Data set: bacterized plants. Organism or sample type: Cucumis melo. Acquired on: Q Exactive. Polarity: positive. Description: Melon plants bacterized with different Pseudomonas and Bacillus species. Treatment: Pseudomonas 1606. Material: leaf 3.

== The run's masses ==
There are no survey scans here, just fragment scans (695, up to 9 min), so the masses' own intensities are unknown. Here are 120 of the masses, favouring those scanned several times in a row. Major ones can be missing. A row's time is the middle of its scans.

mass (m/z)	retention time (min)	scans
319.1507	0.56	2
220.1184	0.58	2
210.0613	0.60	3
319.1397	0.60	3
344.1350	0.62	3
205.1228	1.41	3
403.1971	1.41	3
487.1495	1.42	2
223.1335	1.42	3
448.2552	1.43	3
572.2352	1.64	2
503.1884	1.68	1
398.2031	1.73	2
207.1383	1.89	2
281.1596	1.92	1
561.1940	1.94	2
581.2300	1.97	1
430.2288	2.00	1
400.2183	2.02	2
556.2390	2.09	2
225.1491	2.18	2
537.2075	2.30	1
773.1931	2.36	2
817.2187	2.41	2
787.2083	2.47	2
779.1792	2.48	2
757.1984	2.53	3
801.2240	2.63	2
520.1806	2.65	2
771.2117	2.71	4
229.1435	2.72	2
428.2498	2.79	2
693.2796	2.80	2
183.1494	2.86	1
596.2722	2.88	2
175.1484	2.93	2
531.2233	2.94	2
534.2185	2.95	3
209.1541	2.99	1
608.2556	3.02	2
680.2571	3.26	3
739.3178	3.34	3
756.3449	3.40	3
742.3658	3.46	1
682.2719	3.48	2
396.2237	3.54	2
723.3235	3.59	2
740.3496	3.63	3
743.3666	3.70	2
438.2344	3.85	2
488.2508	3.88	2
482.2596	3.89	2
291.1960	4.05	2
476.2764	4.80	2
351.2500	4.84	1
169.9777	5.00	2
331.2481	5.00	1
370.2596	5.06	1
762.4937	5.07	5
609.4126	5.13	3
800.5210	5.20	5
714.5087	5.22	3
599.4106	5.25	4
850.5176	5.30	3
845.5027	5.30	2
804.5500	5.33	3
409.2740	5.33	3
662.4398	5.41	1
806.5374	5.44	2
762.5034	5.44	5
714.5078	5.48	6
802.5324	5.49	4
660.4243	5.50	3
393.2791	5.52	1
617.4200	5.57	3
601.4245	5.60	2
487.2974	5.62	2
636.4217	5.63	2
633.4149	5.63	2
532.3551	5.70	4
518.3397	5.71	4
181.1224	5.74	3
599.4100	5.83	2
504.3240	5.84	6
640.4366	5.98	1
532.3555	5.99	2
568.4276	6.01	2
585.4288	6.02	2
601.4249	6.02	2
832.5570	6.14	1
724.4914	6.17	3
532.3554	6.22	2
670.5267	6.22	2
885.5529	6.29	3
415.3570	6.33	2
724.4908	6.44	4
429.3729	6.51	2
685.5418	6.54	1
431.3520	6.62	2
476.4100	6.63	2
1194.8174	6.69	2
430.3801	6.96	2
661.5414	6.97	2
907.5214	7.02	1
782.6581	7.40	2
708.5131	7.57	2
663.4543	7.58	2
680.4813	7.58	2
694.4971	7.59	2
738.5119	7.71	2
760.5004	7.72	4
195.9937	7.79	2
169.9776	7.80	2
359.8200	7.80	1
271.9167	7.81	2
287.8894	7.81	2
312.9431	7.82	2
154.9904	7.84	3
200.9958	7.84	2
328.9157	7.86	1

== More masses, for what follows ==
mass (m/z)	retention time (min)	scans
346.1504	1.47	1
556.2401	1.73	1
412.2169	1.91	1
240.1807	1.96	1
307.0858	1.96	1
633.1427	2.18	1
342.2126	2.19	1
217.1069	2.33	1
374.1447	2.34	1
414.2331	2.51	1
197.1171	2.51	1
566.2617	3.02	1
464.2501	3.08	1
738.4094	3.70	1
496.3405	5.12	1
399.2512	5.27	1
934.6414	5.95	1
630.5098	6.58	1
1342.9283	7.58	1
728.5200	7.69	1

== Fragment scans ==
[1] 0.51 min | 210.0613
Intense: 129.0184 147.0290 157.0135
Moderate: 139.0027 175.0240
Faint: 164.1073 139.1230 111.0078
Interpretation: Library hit: Citric acid; C6H8O7; [M+NH4]+; O=C(O)CC(O)(CC(=O)O)C(=O)O. (Organic acids and derivatives / Carboxylic acids and derivatives).
Fragment ions: m/z 111.0078 C5H3O3+; m/z 129.0184 C5H5O4+; m/z 147.0290 C5H7O5+ (CH5NO2 lost); m/z 157.0135 C6H5O5+ (2 H2O + NH3 lost); m/z 175.0240 C6H7O6+ (H2O + NH3 lost)

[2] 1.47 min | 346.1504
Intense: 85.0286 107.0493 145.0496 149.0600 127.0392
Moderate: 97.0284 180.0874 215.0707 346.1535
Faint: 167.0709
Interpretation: [M+NH4]+ of C15H20O8; a weak lead is O=C(O)CCc1ccc(OC2OC(CO)C(O)C(O)C2O)cc1 or something close to it. Likely class: Organooxygen compounds.
Fragment ions: m/z 85.0286 C4H5O2+; m/z 97.0284 C5H5O2+; m/z 107.0493 C7H7O+; m/z 127.0392 C6H7O3+; m/z 145.0496 C6H9O4+; m/z 149.0600 C9H9O2+ (C6H15NO6 lost); m/z 167.0709 C9H11O3+ (C6H13NO5 lost); m/z 180.0874 C6H14NO5+ (C9H10O3 lost); m/z 215.0707 C13H11O3+; m/z 346.1535 C15H24NO8+ precursor

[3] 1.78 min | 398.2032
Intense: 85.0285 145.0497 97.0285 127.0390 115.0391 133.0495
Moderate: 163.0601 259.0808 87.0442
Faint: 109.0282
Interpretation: [M+NH4]+ of C16H28O10; a weak lead is C=C(C)CCOC1OC(COC2OCC(O)C(O)C2O)C(O)C(O)C1O or something close to it. Likely class: Fatty Acyls.
Structure candidates for C16H28O10 [M+NH4]+, most likely first: 0.08 C=C(C)CCOC1OC(COC2OCC(O)C(O)C2O)C(O)C(O)C1O; 0.05 C=C(C)CCOC1OC(COC2OC(CO)C(O)C2O)C(O)C(O)C1O; 0.05 CCC=CCOC1OC(COC2OCC(O)C(O)C2O)C(O)C(O)C1O; 0.82 something else
Fragment ions: m/z 85.0285 C4H5O2+; m/z 87.0442 C4H7O2+; m/z 97.0285 C5H5O2+; m/z 109.0282 C6H5O2+; m/z 115.0391 C5H7O3+; m/z 127.0390 C6H7O3+; m/z 133.0495 C5H9O4+; m/z 145.0497 C6H9O4+; m/z 163.0601 C6H11O5+

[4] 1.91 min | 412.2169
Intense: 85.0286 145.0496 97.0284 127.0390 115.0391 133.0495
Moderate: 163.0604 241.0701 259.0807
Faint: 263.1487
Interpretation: [M+NH4]+ of C17H30O10; probably 3-Hexenylvicianoside, CCC=CCCOC1OC(COC2OCC(O)C(O)C2O)C(O)C(O)C1O or a near isomer. Likely class: Fatty Acyls.
Structure candidates for C17H30O10 [M+NH4]+, most likely first: 0.40 3-Hexenylvicianoside, CCC=CCCOC1OC(COC2OCC(O)C(O)C2O)C(O)C(O)C1O; 0.09 CCC=CCCOC1OC(COC2OC(CO)C(O)C2O)C(O)C(O)C1O; 0.04 CCC=CCCOC1OC(COC2OCC(O)(CO)C2O)C(O)C(O)C1O; 0.47 something else
Fragment ions: m/z 85.0286 C4H5O2+; m/z 97.0284 C5H5O2+; m/z 115.0391 C5H7O3+; m/z 127.0390 C6H7O3+; m/z 133.0495 C5H9O4+; m/z 145.0496 C6H9O4+; m/z 163.0604 C6H11O5+; m/z 263.1487 C12H23O6+ (C5H11NO4 lost)

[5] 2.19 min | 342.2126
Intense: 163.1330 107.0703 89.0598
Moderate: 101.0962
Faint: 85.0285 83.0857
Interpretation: [M+NH4]+ of C14H28O8; probably CCCCOCCOCCOC1OC(CO)C(O)C(O)C1O or a near isomer. Likely class: Organooxygen compounds.
Fragment ions: m/z 85.0285 C4H5O2+; m/z 89.0598 C4H9O2+; m/z 101.0962 C6H13O+; m/z 107.0703 C4H11O3+; m/z 163.1330 C8H19O3+ (C6H13NO5 lost)

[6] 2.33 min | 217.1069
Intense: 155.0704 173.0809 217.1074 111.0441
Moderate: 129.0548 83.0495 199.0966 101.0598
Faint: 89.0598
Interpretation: [M+H]+ of C10H16O5; best candidate, uncertain: Lactone G (AA-DEG), O=C1CCCCC(=O)OCCOCCO1.
Structure candidates for C10H16O5 [M+H]+, most likely first: 0.62 Lactone G (AA-DEG), O=C1CCCCC(=O)OCCOCCO1; 0.38 something else
Fragment ions: m/z 83.0495 C5H7O+ (C5H10O4 lost); m/z 89.0598 C4H9O2+ (C6H8O3 lost); m/z 101.0598 C5H9O2+ (C5H8O3 lost); m/z 111.0441 C6H7O2+ (C4H10O3 lost); m/z 129.0548 C6H9O3+ (C4H8O2 lost); m/z 155.0704 C8H11O3+ (C2H6O2 lost); m/z 173.0809 C8H13O4+ (C2H4O lost); m/z 199.0966 C10H15O4+ (H2O lost); m/z 217.1074 C10H17O5+ precursor

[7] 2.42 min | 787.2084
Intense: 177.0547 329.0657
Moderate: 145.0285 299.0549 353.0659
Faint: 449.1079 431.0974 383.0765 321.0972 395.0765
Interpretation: [M+H]+ of C37H38O19: COc1cc(C=CC(=O)OCC2OC(OC3C(c4c(O)cc5oc(-c6ccc(O)c(O)c6)cc(=O)c5c4O)OC(CO)C(O)C3O)C(O)C(O)C2O)ccc1O, or an isomer much like it. Likely class: Flavonoids.
Structure candidates for C37H38O19 [M+H]+, most likely first: 0.19 COc1cc(C=CC(=O)OCC2OC(OC3C(c4c(O)cc5oc(-c6ccc(O)c(O)c6)cc(=O)c5c4O)OC(CO)C(O)C3O)C(O)C(O)C2O)ccc1O; 0.08 7-O-(6-feruoylglucosyl)isoorientin, COc1cc(C=CC(=O)OCC2OC(Oc3cc4oc(-c5ccc(O)c(O)c5)cc(=O)c4c(O)c3C3OC(CO)C(O)C(O)C3O)C(O)C(O)C2O)ccc1O; 0.73 something else
Fragment ions: m/z 145.0285 C9H5O2+; m/z 177.0547 C10H9O3+; m/z 299.0549 C16H11O6+; m/z 321.0972 C16H17O7+; m/z 329.0657 C17H13O7+; m/z 353.0659 C19H13O7+; m/z 383.0765 C20H15O8+; m/z 395.0765 C21H15O8+; m/z 431.0974 C21H19O10+; m/z 449.1079 C21H21O11+

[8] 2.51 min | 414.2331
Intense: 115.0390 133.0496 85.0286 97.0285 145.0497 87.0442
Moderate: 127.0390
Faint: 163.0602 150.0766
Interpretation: [M+NH4]+ of C17H32O10; a weak lead is hexyl 6-O-pentopyranosylhexopyranoside, CCCCCCOC1OC(COC2OCC(O)C(O)C2O)C(O)C(O)C1O or something close to it. Likely class: Fatty Acyls.
Structure candidates for C17H32O10 [M+NH4]+, most likely first: 0.42 hexyl 6-O-pentopyranosylhexopyranoside, CCCCCCOC1OC(COC2OCC(O)C(O)C2O)C(O)C(O)C1O; 0.09 1-Hexanol arabinosylglucoside, CCCCCCOC1OC(COC2OC(CO)C(O)C2O)C(O)C(O)C1O; 0.49 something else
Fragment ions: m/z 85.0286 C4H5O2+; m/z 87.0442 C4H7O2+; m/z 97.0285 C5H5O2+; m/z 115.0390 C5H7O3+; m/z 127.0390 C6H7O3+; m/z 133.0496 C5H9O4+; m/z 145.0497 C6H9O4+; m/z 150.0766 C5H12NO4+; m/z 163.0602 C6H11O5+

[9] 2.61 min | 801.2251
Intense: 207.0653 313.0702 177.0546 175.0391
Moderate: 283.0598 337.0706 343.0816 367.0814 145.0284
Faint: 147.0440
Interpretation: [M+H]+ of C38H40O19; a weak lead is 6'''-O-Sinapoylsaponarin, COc1cc(C=CC(=O)OCC2OC(Oc3cc4oc(-c5ccc(O)cc5)cc(=O)c4c(O)c3C3OC(CO)C(O)C(O)C3O)C(O)C(O)C2O)cc(OC)c1O or something close to it. Likely class: Flavonoids.
Structure candidates for C38H40O19 [M+H]+, most likely first: 0.15 6'''-O-Sinapoylsaponarin, COc1cc(C=CC(=O)OCC2OC(Oc3cc4oc(-c5ccc(O)cc5)cc(=O)c4c(O)c3C3OC(CO)C(O)C(O)C3O)C(O)C(O)C2O)cc(OC)c1O; 0.09 2''-O-(6-sinapoylglucosyl)isovitexin, COc1cc(C=CC(=O)OCC2OC(OC3C(c4c(O)cc5oc(-c6ccc(O)cc6)cc(=O)c5c4O)OC(CO)C(O)C3O)C(O)C(O)C2O)cc(OC)c1O; 0.76 something else
Fragment ions: m/z 145.0284 C9H5O2+; m/z 147.0440 C9H7O2+; m/z 175.0391 C10H7O3+; m/z 177.0546 C10H9O3+; m/z 207.0653 C11H11O4+; m/z 283.0598 C16H11O5+; m/z 313.0702 C17H13O6+; m/z 337.0706 C19H13O6+; m/z 343.0816 C18H15O7+; m/z 367.0814 C20H15O7+

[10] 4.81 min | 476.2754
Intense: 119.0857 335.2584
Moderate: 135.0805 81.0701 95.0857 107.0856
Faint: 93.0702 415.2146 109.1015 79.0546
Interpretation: lysophosphatidylethanolamine; LPE 18:3; C23H42NO7P; [M+H]+. Double-bond position and branching are not determined.
Fragment ions: m/z 79.0546 C6H7+; m/z 81.0701 C6H9+; m/z 93.0702 C7H9+; m/z 95.0857 C7H11+; m/z 107.0856 C8H11+; m/z 109.1015 C8H13+; m/z 119.0857 C9H11+; m/z 135.0805 C9H11O+; m/z 335.2584 C21H35O3+ (C2H8NO4P lost)

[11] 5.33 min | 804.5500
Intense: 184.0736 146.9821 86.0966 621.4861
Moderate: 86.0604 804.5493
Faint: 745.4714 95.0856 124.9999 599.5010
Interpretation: Lipid PC 38:7 (C46H78NO8P, [M+H]+); chains and positions are not fixed.
Fragment ions: m/z 86.0604 C4H8NO+; m/z 86.0966 C5H12N+; m/z 95.0856 C7H11+; m/z 124.9999 C2H6O4P+; m/z 184.0736 C5H15NO4P+; m/z 804.5493 C46H79NO8P+ precursor

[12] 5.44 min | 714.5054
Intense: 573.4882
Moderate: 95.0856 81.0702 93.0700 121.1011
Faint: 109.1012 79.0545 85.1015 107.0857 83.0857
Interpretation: Lipid: PE 34:3 (C39H72NO8P, [M+H]+).
Fragment ions: m/z 79.0545 C6H7+; m/z 81.0702 C6H9+; m/z 83.0857 C6H11+; m/z 85.1015 C6H13+; m/z 93.0700 C7H9+; m/z 95.0856 C7H11+; m/z 107.0857 C8H11+; m/z 109.1012 C8H13+; m/z 121.1011 C9H13+; m/z 573.4882 C37H65O4+ (C2H8NO4P lost)

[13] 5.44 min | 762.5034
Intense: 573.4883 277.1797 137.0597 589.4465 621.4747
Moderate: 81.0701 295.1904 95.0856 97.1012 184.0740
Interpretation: Tentatively the lipid PE 36:4 (C41H74NO8P, [M+Na]+). Another ion of the same compound would help confirm this.
Fragment ions: m/z 81.0701 C6H9+; m/z 95.0856 C7H11+; m/z 97.1012 C7H13+; m/z 137.0597 C8H9O2+; m/z 277.1797 C17H25O3+; m/z 295.1904 C17H27O4+

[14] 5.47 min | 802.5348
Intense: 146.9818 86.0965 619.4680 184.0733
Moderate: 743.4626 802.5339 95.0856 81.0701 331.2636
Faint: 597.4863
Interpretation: Lipid PC 36:5 (C44H78NO8P, [M+Na]+); chains and positions are not fixed.
Fragment ions: m/z 81.0701 C6H9+; m/z 86.0965 C5H12N+; m/z 95.0856 C7H11+; m/z 146.9818 C2H5NaO4P+; m/z 331.2636 C22H35O2+; m/z 743.4626 C41H69NaO8P+ (C3H9N lost); m/z 802.5339 C44H78NNaO8P+ precursor

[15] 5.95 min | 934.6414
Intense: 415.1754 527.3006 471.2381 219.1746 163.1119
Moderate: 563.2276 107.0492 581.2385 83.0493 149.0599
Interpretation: Likely CC(C)(C)c1cc(CCC(=O)OCC(CO)(COC(=O)CCc2cc(C(C)(C)C)c(O)c(C(C)(C)C)c2)COC(=O)CCc2cc(C(C)(C)C)c(O)c(C(C)(C)C)c2)cc(C(C)(C)C)c1O (C56H84O10, [M+NH4]+).
Structure candidates for C56H84O10 [M+NH4]+, most likely first: 0.75 CC(C)(C)c1cc(CCC(=O)OCC(CO)(COC(=O)CCc2cc(C(C)(C)C)c(O)c(C(C)(C)C)c2)COC(=O)CCc2cc(C(C)(C)C)c(O)c(C(C)(C)C)c2)cc(C(C)(C)C)c1O; 0.25 something else
Fragment ions: m/z 83.0493 C5H7O+; m/z 107.0492 C7H7O+ hydroxybenzyl; m/z 149.0599 C9H9O2+; m/z 163.1119 C11H15O+; m/z 219.1746 C15H23O+ from *Cc1cc(C(C)(C)C)c(O)c(C(C)(C)C)c1; m/z 415.1754 C23H27O7+; m/z 471.2381 C27H35O7+; m/z 527.3006 C31H43O7+; m/z 581.2385 C32H37O10+

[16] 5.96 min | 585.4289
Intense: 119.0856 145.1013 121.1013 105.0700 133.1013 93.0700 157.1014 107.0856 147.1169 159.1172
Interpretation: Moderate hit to Antheraxanthin, CC(C=CC=C(C)C=CC1=C(C)CC(O)CC1(C)C)=CC=CC=C(C)C=CC=C(C)C=CC12OC1(C)CC(O)CC2(C)C; C40H56O3 as [M+H]+. The formula is firmer than the structure. (Lipids and lipid-like molecules > Prenol lipids).
Fragment ions: m/z 93.0700 C7H9+; m/z 105.0700 C8H9+; m/z 107.0856 C8H11+; m/z 119.0856 C9H11+; m/z 121.1013 C9H13+; m/z 133.1013 C10H13+; m/z 145.1013 C11H13+; m/z 147.1169 C11H15+; m/z 157.1014 C12H13+; m/z 159.1172 C12H15+

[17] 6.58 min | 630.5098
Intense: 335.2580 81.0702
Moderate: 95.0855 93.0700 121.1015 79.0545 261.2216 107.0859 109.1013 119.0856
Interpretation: Level 3: DG 18:3_18:3 | C39H64O5 | [M+NH4]+.
Fragment ions: m/z 79.0545 C6H7+; m/z 81.0702 C6H9+; m/z 93.0700 C7H9+; m/z 95.0855 C7H11+; m/z 107.0859 C8H11+; m/z 109.1013 C8H13+; m/z 119.0856 C9H11+; m/z 121.1015 C9H13+; m/z 261.2216 C18H29O+; m/z 335.2580 C21H35O3+

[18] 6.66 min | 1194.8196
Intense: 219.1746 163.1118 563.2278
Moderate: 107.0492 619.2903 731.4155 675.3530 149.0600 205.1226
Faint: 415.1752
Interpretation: Likely Antioxidant 1010, CC(C)(C)c1cc(CCC(=O)OCC(COC(=O)CCc2cc(C(C)(C)C)c(O)c(C(C)(C)C)c2)(COC(=O)CCc2cc(C(C)(C)C)c(O)c(C(C)(C)C)c2)COC(=O)CCc2cc(C(C)(C)C)c(O)c(C(C)(C)C)c2)cc(C(C)(C)C)c1O (C73H108O12, [M+NH4]+).
Structure candidates for C73H108O12 [M+NH4]+, most likely first: 0.85 Antioxidant 1010, CC(C)(C)c1cc(CCC(=O)OCC(COC(=O)CCc2cc(C(C)(C)C)c(O)c(C(C)(C)C)c2)(COC(=O)CCc2cc(C(C)(C)C)c(O)c(C(C)(C)C)c2)COC(=O)CCc2cc(C(C)(C)C)c(O)c(C(C)(C)C)c2)cc(C(C)(C)C)c1O; 0.15 something else
Fragment ions: m/z 107.0492 C7H7O+ hydroxybenzyl; m/z 149.0600 C9H9O2+; m/z 163.1118 C11H15O+; m/z 205.1226 C13H17O2+; m/z 219.1746 C15H23O+ from *Cc1cc(C(C)(C)C)c(O)c(C(C)(C)C)c1; m/z 415.1752 C23H27O7+; m/z 675.3530 C40H51O9+; m/z 731.4155 C44H59O9+

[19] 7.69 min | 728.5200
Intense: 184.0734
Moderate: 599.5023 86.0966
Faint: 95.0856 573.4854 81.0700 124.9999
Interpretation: [M+H]+ of PC 32:3, C40H74NO8P (rule-based lipid annotation).
Fragment ions: m/z 86.0966 C5H12N+; m/z 95.0856 C7H11+; m/z 184.0734 C5H15NO4P+; m/z 599.5023 C39H67O4+

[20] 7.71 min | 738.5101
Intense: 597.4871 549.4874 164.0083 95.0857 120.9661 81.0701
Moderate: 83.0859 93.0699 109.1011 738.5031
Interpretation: Lipid: PE 36:5 (C41H72NO8P, [M+H]+).
Fragment ions: m/z 81.0701 C6H9+; m/z 83.0859 C6H11+; m/z 93.0699 C7H9+; m/z 95.0857 C7H11+; m/z 109.1011 C8H13+; m/z 549.4874 C35H65O4+ (C6H8NO4P lost); m/z 738.5031 C41H73NO8P+ precursor

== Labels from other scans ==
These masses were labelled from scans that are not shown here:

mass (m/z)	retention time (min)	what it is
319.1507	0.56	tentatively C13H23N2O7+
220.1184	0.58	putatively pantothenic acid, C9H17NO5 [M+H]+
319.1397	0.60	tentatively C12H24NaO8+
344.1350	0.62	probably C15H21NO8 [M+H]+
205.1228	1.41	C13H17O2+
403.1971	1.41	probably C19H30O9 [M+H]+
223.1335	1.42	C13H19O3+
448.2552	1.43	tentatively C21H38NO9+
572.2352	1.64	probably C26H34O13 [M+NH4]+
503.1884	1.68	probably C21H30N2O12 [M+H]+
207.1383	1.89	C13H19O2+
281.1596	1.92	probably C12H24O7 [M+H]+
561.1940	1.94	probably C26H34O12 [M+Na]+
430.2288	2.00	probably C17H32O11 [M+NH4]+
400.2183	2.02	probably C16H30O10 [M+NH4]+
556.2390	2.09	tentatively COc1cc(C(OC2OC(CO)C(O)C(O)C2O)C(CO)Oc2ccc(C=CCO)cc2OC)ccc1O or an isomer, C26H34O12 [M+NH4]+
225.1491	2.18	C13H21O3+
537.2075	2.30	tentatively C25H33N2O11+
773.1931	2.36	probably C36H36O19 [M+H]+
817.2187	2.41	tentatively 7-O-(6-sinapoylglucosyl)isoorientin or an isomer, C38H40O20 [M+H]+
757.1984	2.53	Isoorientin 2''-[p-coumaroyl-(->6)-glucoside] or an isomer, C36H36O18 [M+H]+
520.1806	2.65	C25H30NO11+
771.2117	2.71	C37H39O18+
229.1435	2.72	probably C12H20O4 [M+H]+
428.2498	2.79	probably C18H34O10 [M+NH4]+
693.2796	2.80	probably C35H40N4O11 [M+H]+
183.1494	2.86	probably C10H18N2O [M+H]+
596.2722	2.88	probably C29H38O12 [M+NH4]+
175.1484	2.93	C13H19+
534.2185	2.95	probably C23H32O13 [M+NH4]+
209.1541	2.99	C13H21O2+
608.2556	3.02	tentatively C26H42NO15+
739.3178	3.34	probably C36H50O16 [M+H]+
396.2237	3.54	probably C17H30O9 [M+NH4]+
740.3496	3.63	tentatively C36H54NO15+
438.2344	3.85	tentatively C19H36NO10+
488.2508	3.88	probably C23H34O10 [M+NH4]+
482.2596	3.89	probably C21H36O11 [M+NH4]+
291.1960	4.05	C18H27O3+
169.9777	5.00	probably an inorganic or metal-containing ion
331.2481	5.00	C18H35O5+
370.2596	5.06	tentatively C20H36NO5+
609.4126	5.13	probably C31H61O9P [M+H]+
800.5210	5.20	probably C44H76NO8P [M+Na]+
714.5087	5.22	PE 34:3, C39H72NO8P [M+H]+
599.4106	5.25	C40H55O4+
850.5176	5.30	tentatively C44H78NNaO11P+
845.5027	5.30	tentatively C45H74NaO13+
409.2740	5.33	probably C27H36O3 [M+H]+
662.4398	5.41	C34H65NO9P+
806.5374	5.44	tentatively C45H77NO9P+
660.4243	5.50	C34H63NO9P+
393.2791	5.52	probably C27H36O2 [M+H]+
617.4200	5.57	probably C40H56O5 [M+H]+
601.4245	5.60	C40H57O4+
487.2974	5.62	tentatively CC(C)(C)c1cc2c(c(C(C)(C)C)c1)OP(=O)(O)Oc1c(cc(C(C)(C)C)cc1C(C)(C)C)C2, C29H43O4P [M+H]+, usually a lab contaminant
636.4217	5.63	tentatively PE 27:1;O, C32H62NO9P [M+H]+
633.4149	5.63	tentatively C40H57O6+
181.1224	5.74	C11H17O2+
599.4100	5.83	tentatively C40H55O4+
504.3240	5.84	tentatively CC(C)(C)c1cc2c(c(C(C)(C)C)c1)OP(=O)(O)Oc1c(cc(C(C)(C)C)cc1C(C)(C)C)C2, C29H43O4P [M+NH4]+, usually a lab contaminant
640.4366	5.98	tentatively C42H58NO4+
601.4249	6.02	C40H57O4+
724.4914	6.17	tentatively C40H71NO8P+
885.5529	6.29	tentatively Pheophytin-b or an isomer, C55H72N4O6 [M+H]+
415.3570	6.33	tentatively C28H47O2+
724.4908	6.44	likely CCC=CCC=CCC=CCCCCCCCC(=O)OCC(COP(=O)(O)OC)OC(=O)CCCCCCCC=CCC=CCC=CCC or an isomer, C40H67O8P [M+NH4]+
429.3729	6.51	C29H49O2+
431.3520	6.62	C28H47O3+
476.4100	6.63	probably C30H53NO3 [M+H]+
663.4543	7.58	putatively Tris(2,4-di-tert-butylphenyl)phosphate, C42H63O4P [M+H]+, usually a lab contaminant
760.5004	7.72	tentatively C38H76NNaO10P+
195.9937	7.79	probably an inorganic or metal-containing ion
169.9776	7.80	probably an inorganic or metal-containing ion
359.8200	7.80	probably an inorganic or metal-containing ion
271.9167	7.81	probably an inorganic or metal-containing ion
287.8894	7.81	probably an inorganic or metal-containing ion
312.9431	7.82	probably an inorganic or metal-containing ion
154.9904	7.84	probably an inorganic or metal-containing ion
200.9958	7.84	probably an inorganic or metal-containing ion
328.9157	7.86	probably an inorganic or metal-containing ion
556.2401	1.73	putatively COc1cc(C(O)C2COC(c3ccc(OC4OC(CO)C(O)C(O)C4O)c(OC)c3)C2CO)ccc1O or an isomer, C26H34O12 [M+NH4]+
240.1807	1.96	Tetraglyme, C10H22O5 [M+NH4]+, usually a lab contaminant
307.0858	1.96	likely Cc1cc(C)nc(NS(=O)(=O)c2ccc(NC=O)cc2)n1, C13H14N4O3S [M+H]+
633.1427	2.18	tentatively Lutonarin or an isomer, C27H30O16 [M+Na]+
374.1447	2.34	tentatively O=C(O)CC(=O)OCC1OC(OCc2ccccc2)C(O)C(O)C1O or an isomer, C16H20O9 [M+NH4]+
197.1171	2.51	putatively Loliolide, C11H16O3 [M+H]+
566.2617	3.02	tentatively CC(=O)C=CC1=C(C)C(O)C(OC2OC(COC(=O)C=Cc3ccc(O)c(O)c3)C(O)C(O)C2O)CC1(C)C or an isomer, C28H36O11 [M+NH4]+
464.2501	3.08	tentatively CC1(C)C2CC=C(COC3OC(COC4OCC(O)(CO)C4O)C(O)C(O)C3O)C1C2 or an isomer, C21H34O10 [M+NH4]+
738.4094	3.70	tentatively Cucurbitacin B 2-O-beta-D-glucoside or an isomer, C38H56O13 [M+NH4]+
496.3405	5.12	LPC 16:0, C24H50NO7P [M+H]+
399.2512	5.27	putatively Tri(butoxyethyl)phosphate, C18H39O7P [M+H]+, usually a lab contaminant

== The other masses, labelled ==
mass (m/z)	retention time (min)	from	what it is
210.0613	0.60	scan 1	putatively Citric acid, C6H8O7 [M+NH4]+
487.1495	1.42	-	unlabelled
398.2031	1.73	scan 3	tentatively C=C(C)CCOC1OC(COC2OCC(O)C(O)C2O)C(O)C(O)C1O or an isomer, C16H28O10 [M+NH4]+
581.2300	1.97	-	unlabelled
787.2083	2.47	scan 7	COc1cc(C=CC(=O)OCC2OC(OC3C(c4c(O)cc5oc(-c6ccc(O)c(O)c6)cc(=O)c5c4O)OC(CO)C(O)C3O)C(O)C(O)C2O)ccc1O or an isomer, C37H38O19 [M+H]+
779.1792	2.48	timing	probably [M+Na]+ of the molecule that gives 757.1984 (C36H36O18)
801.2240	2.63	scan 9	tentatively 6'''-O-Sinapoylsaponarin or an isomer, C38H40O19 [M+H]+
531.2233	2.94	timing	probably [M+H-H2O]+ of the molecule that gives 566.2617 (C28H36O11)
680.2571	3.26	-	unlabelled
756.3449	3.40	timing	probably [M+NH4]+ of the molecule that gives 739.3178 (C36H50O16)
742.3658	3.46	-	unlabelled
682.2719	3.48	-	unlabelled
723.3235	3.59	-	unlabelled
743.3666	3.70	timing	probably [M+Na]+ of the molecule that gives 738.4094 (tentatively Cucurbitacin B 2-O-beta-D-glucoside or an isomer)
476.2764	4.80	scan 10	LPE 18:3, C23H42NO7P [M+H]+
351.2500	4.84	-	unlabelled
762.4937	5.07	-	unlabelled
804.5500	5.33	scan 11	PC 38:7, C46H78NO8P [M+H]+
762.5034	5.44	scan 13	tentatively PE 36:4, C41H74NO8P [M+Na]+
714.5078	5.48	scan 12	PE 34:3, C39H72NO8P [M+H]+
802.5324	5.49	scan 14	PC 36:5, C44H78NO8P [M+Na]+
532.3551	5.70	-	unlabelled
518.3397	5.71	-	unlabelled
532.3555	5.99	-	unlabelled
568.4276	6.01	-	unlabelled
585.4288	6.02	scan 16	tentatively Antheraxanthin or an isomer, C40H56O3 [M+H]+
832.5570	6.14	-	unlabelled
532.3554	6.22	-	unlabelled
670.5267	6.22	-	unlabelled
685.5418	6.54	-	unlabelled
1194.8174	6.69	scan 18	likely Antioxidant 1010, C73H108O12 [M+NH4]+, usually a lab contaminant
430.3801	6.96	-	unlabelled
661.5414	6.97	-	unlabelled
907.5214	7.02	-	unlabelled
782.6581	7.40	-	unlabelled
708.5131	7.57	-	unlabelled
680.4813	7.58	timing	probably [M+NH4]+ of the molecule that gives 663.4543 (putatively Tris(2,4-di-tert-butylphenyl)phosphate), usually a lab contaminant
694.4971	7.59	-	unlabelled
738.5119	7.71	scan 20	PE 36:5, C41H72NO8P [M+H]+
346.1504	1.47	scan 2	tentatively O=C(O)CCc1ccc(OC2OC(CO)C(O)C(O)C2O)cc1 or an isomer, C15H20O8 [M+NH4]+
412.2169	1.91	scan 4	likely 3-Hexenylvicianoside or an isomer, C17H30O10 [M+NH4]+
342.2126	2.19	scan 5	likely CCCCOCCOCCOC1OC(CO)C(O)C(O)C1O or an isomer, C14H28O8 [M+NH4]+, usually a lab contaminant
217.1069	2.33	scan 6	tentatively Lactone G (AA-DEG), C10H16O5 [M+H]+, usually a lab contaminant
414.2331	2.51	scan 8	tentatively hexyl 6-O-pentopyranosylhexopyranoside or an isomer, C17H32O10 [M+NH4]+
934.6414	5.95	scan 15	likely CC(C)(C)c1cc(CCC(=O)OCC(CO)(COC(=O)CCc2cc(C(C)(C)C)c(O)c(C(C)(C)C)c2)COC(=O)CCc2cc(C(C)(C)C)c(O)c(C(C)(C)C)c2)cc(C(C)(C)C)c1O, C56H84O10 [M+NH4]+, usually a lab contaminant
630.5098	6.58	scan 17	DG 18:3_18:3, C39H64O5 [M+NH4]+
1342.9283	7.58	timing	probably [2M+NH4]+ of the molecule that gives 663.4543 (putatively Tris(2,4-di-tert-butylphenyl)phosphate), usually a lab contaminant
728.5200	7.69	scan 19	PC 32:3, C40H74NO8P [M+H]+

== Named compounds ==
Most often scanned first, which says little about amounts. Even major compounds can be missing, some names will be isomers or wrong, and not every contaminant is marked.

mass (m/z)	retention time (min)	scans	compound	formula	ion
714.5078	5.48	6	PE 34:3	C39H72NO8P	[M+H]+
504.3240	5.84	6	tentatively CC(C)(C)c1cc2c(c(C(C)(C)C)c1)OP(=O)(O)Oc1c(cc(C(C)(C)C)cc1C(C)(C)C)C2, usually a lab contaminant	C29H43O4P	[M+NH4]+
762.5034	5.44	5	tentatively PE 36:4	C41H74NO8P	[M+Na]+
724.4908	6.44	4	likely CCC=CCC=CCC=CCCCCCCCC(=O)OCC(COP(=O)(O)OC)OC(=O)CCCCCCCC=CCC=CCC=CCC or an isomer	C40H67O8P	[M+NH4]+
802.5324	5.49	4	PC 36:5	C44H78NO8P	[M+Na]+
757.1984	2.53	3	Isoorientin 2''-[p-coumaroyl-(->6)-glucoside] or an isomer	C36H36O18	[M+H]+
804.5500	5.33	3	PC 38:7	C46H78NO8P	[M+H]+
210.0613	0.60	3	putatively Citric acid	C6H8O7	[M+NH4]+
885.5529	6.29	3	tentatively Pheophytin-b or an isomer	C55H72N4O6	[M+H]+
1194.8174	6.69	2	likely Antioxidant 1010, usually a lab contaminant	C73H108O12	[M+NH4]+
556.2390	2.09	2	tentatively COc1cc(C(OC2OC(CO)C(O)C(O)C2O)C(CO)Oc2ccc(C=CCO)cc2OC)ccc1O or an isomer	C26H34O12	[M+NH4]+
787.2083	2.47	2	COc1cc(C=CC(=O)OCC2OC(OC3C(c4c(O)cc5oc(-c6ccc(O)c(O)c6)cc(=O)c5c4O)OC(CO)C(O)C3O)C(O)C(O)C2O)ccc1O or an isomer	C37H38O19	[M+H]+
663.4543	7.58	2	putatively Tris(2,4-di-tert-butylphenyl)phosphate, usually a lab contaminant	C42H63O4P	[M+H]+
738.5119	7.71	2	PE 36:5	C41H72NO8P	[M+H]+
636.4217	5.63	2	tentatively PE 27:1;O	C32H62NO9P	[M+H]+
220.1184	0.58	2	putatively pantothenic acid	C9H17NO5	[M+H]+
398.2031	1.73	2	tentatively C=C(C)CCOC1OC(COC2OCC(O)C(O)C2O)C(O)C(O)C1O or an isomer	C16H28O10	[M+NH4]+
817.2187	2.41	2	tentatively 7-O-(6-sinapoylglucosyl)isoorientin or an isomer	C38H40O20	[M+H]+
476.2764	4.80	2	LPE 18:3	C23H42NO7P	[M+H]+
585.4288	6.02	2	tentatively Antheraxanthin or an isomer	C40H56O3	[M+H]+
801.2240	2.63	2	tentatively 6'''-O-Sinapoylsaponarin or an isomer	C38H40O19	[M+H]+
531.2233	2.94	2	tentatively CC(=O)C=CC1=C(C)C(O)C(OC2OC(COC(=O)C=Cc3ccc(O)c(O)c3)C(O)C(O)C2O)CC1(C)C or an isomer	C28H36O11	probably [M+H-H2O]+
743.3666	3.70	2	tentatively Cucurbitacin B 2-O-beta-D-glucoside or an isomer	C38H56O13	probably [M+Na]+
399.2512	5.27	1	putatively Tri(butoxyethyl)phosphate, usually a lab contaminant	C18H39O7P	[M+H]+
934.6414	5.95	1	likely CC(C)(C)c1cc(CCC(=O)OCC(CO)(COC(=O)CCc2cc(C(C)(C)C)c(O)c(C(C)(C)C)c2)COC(=O)CCc2cc(C(C)(C)C)c(O)c(C(C)(C)C)c2)cc(C(C)(C)C)c1O, usually a lab contaminant	C56H84O10	[M+NH4]+
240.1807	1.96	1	Tetraglyme, usually a lab contaminant	C10H22O5	[M+NH4]+
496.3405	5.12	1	LPC 16:0	C24H50NO7P	[M+H]+
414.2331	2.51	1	tentatively hexyl 6-O-pentopyranosylhexopyranoside or an isomer	C17H32O10	[M+NH4]+
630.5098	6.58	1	DG 18:3_18:3	C39H64O5	[M+NH4]+
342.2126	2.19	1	likely CCCCOCCOCCOC1OC(CO)C(O)C(O)C1O or an isomer, usually a lab contaminant	C14H28O8	[M+NH4]+
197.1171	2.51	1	putatively Loliolide	C11H16O3	[M+H]+
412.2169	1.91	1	likely 3-Hexenylvicianoside or an isomer	C17H30O10	[M+NH4]+
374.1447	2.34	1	tentatively O=C(O)CC(=O)OCC1OC(OCc2ccccc2)C(O)C(O)C1O or an isomer	C16H20O9	[M+NH4]+
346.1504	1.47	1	tentatively O=C(O)CCc1ccc(OC2OC(CO)C(O)C(O)C2O)cc1 or an isomer	C15H20O8	[M+NH4]+
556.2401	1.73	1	putatively COc1cc(C(O)C2COC(c3ccc(OC4OC(CO)C(O)C(O)C4O)c(OC)c3)C2CO)ccc1O or an isomer	C26H34O12	[M+NH4]+
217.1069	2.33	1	tentatively Lactone G (AA-DEG), usually a lab contaminant	C10H16O5	[M+H]+
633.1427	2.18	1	tentatively Lutonarin or an isomer	C27H30O16	[M+Na]+
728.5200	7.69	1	PC 32:3	C40H74NO8P	[M+H]+
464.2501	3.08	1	tentatively CC1(C)C2CC=C(COC3OC(COC4OCC(O)(CO)C4O)C(O)C(O)C3O)C1C2 or an isomer	C21H34O10	[M+NH4]+
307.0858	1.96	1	likely Cc1cc(C)nc(NS(=O)(=O)c2ccc(NC=O)cc2)n1	C13H14N4O3S	[M+H]+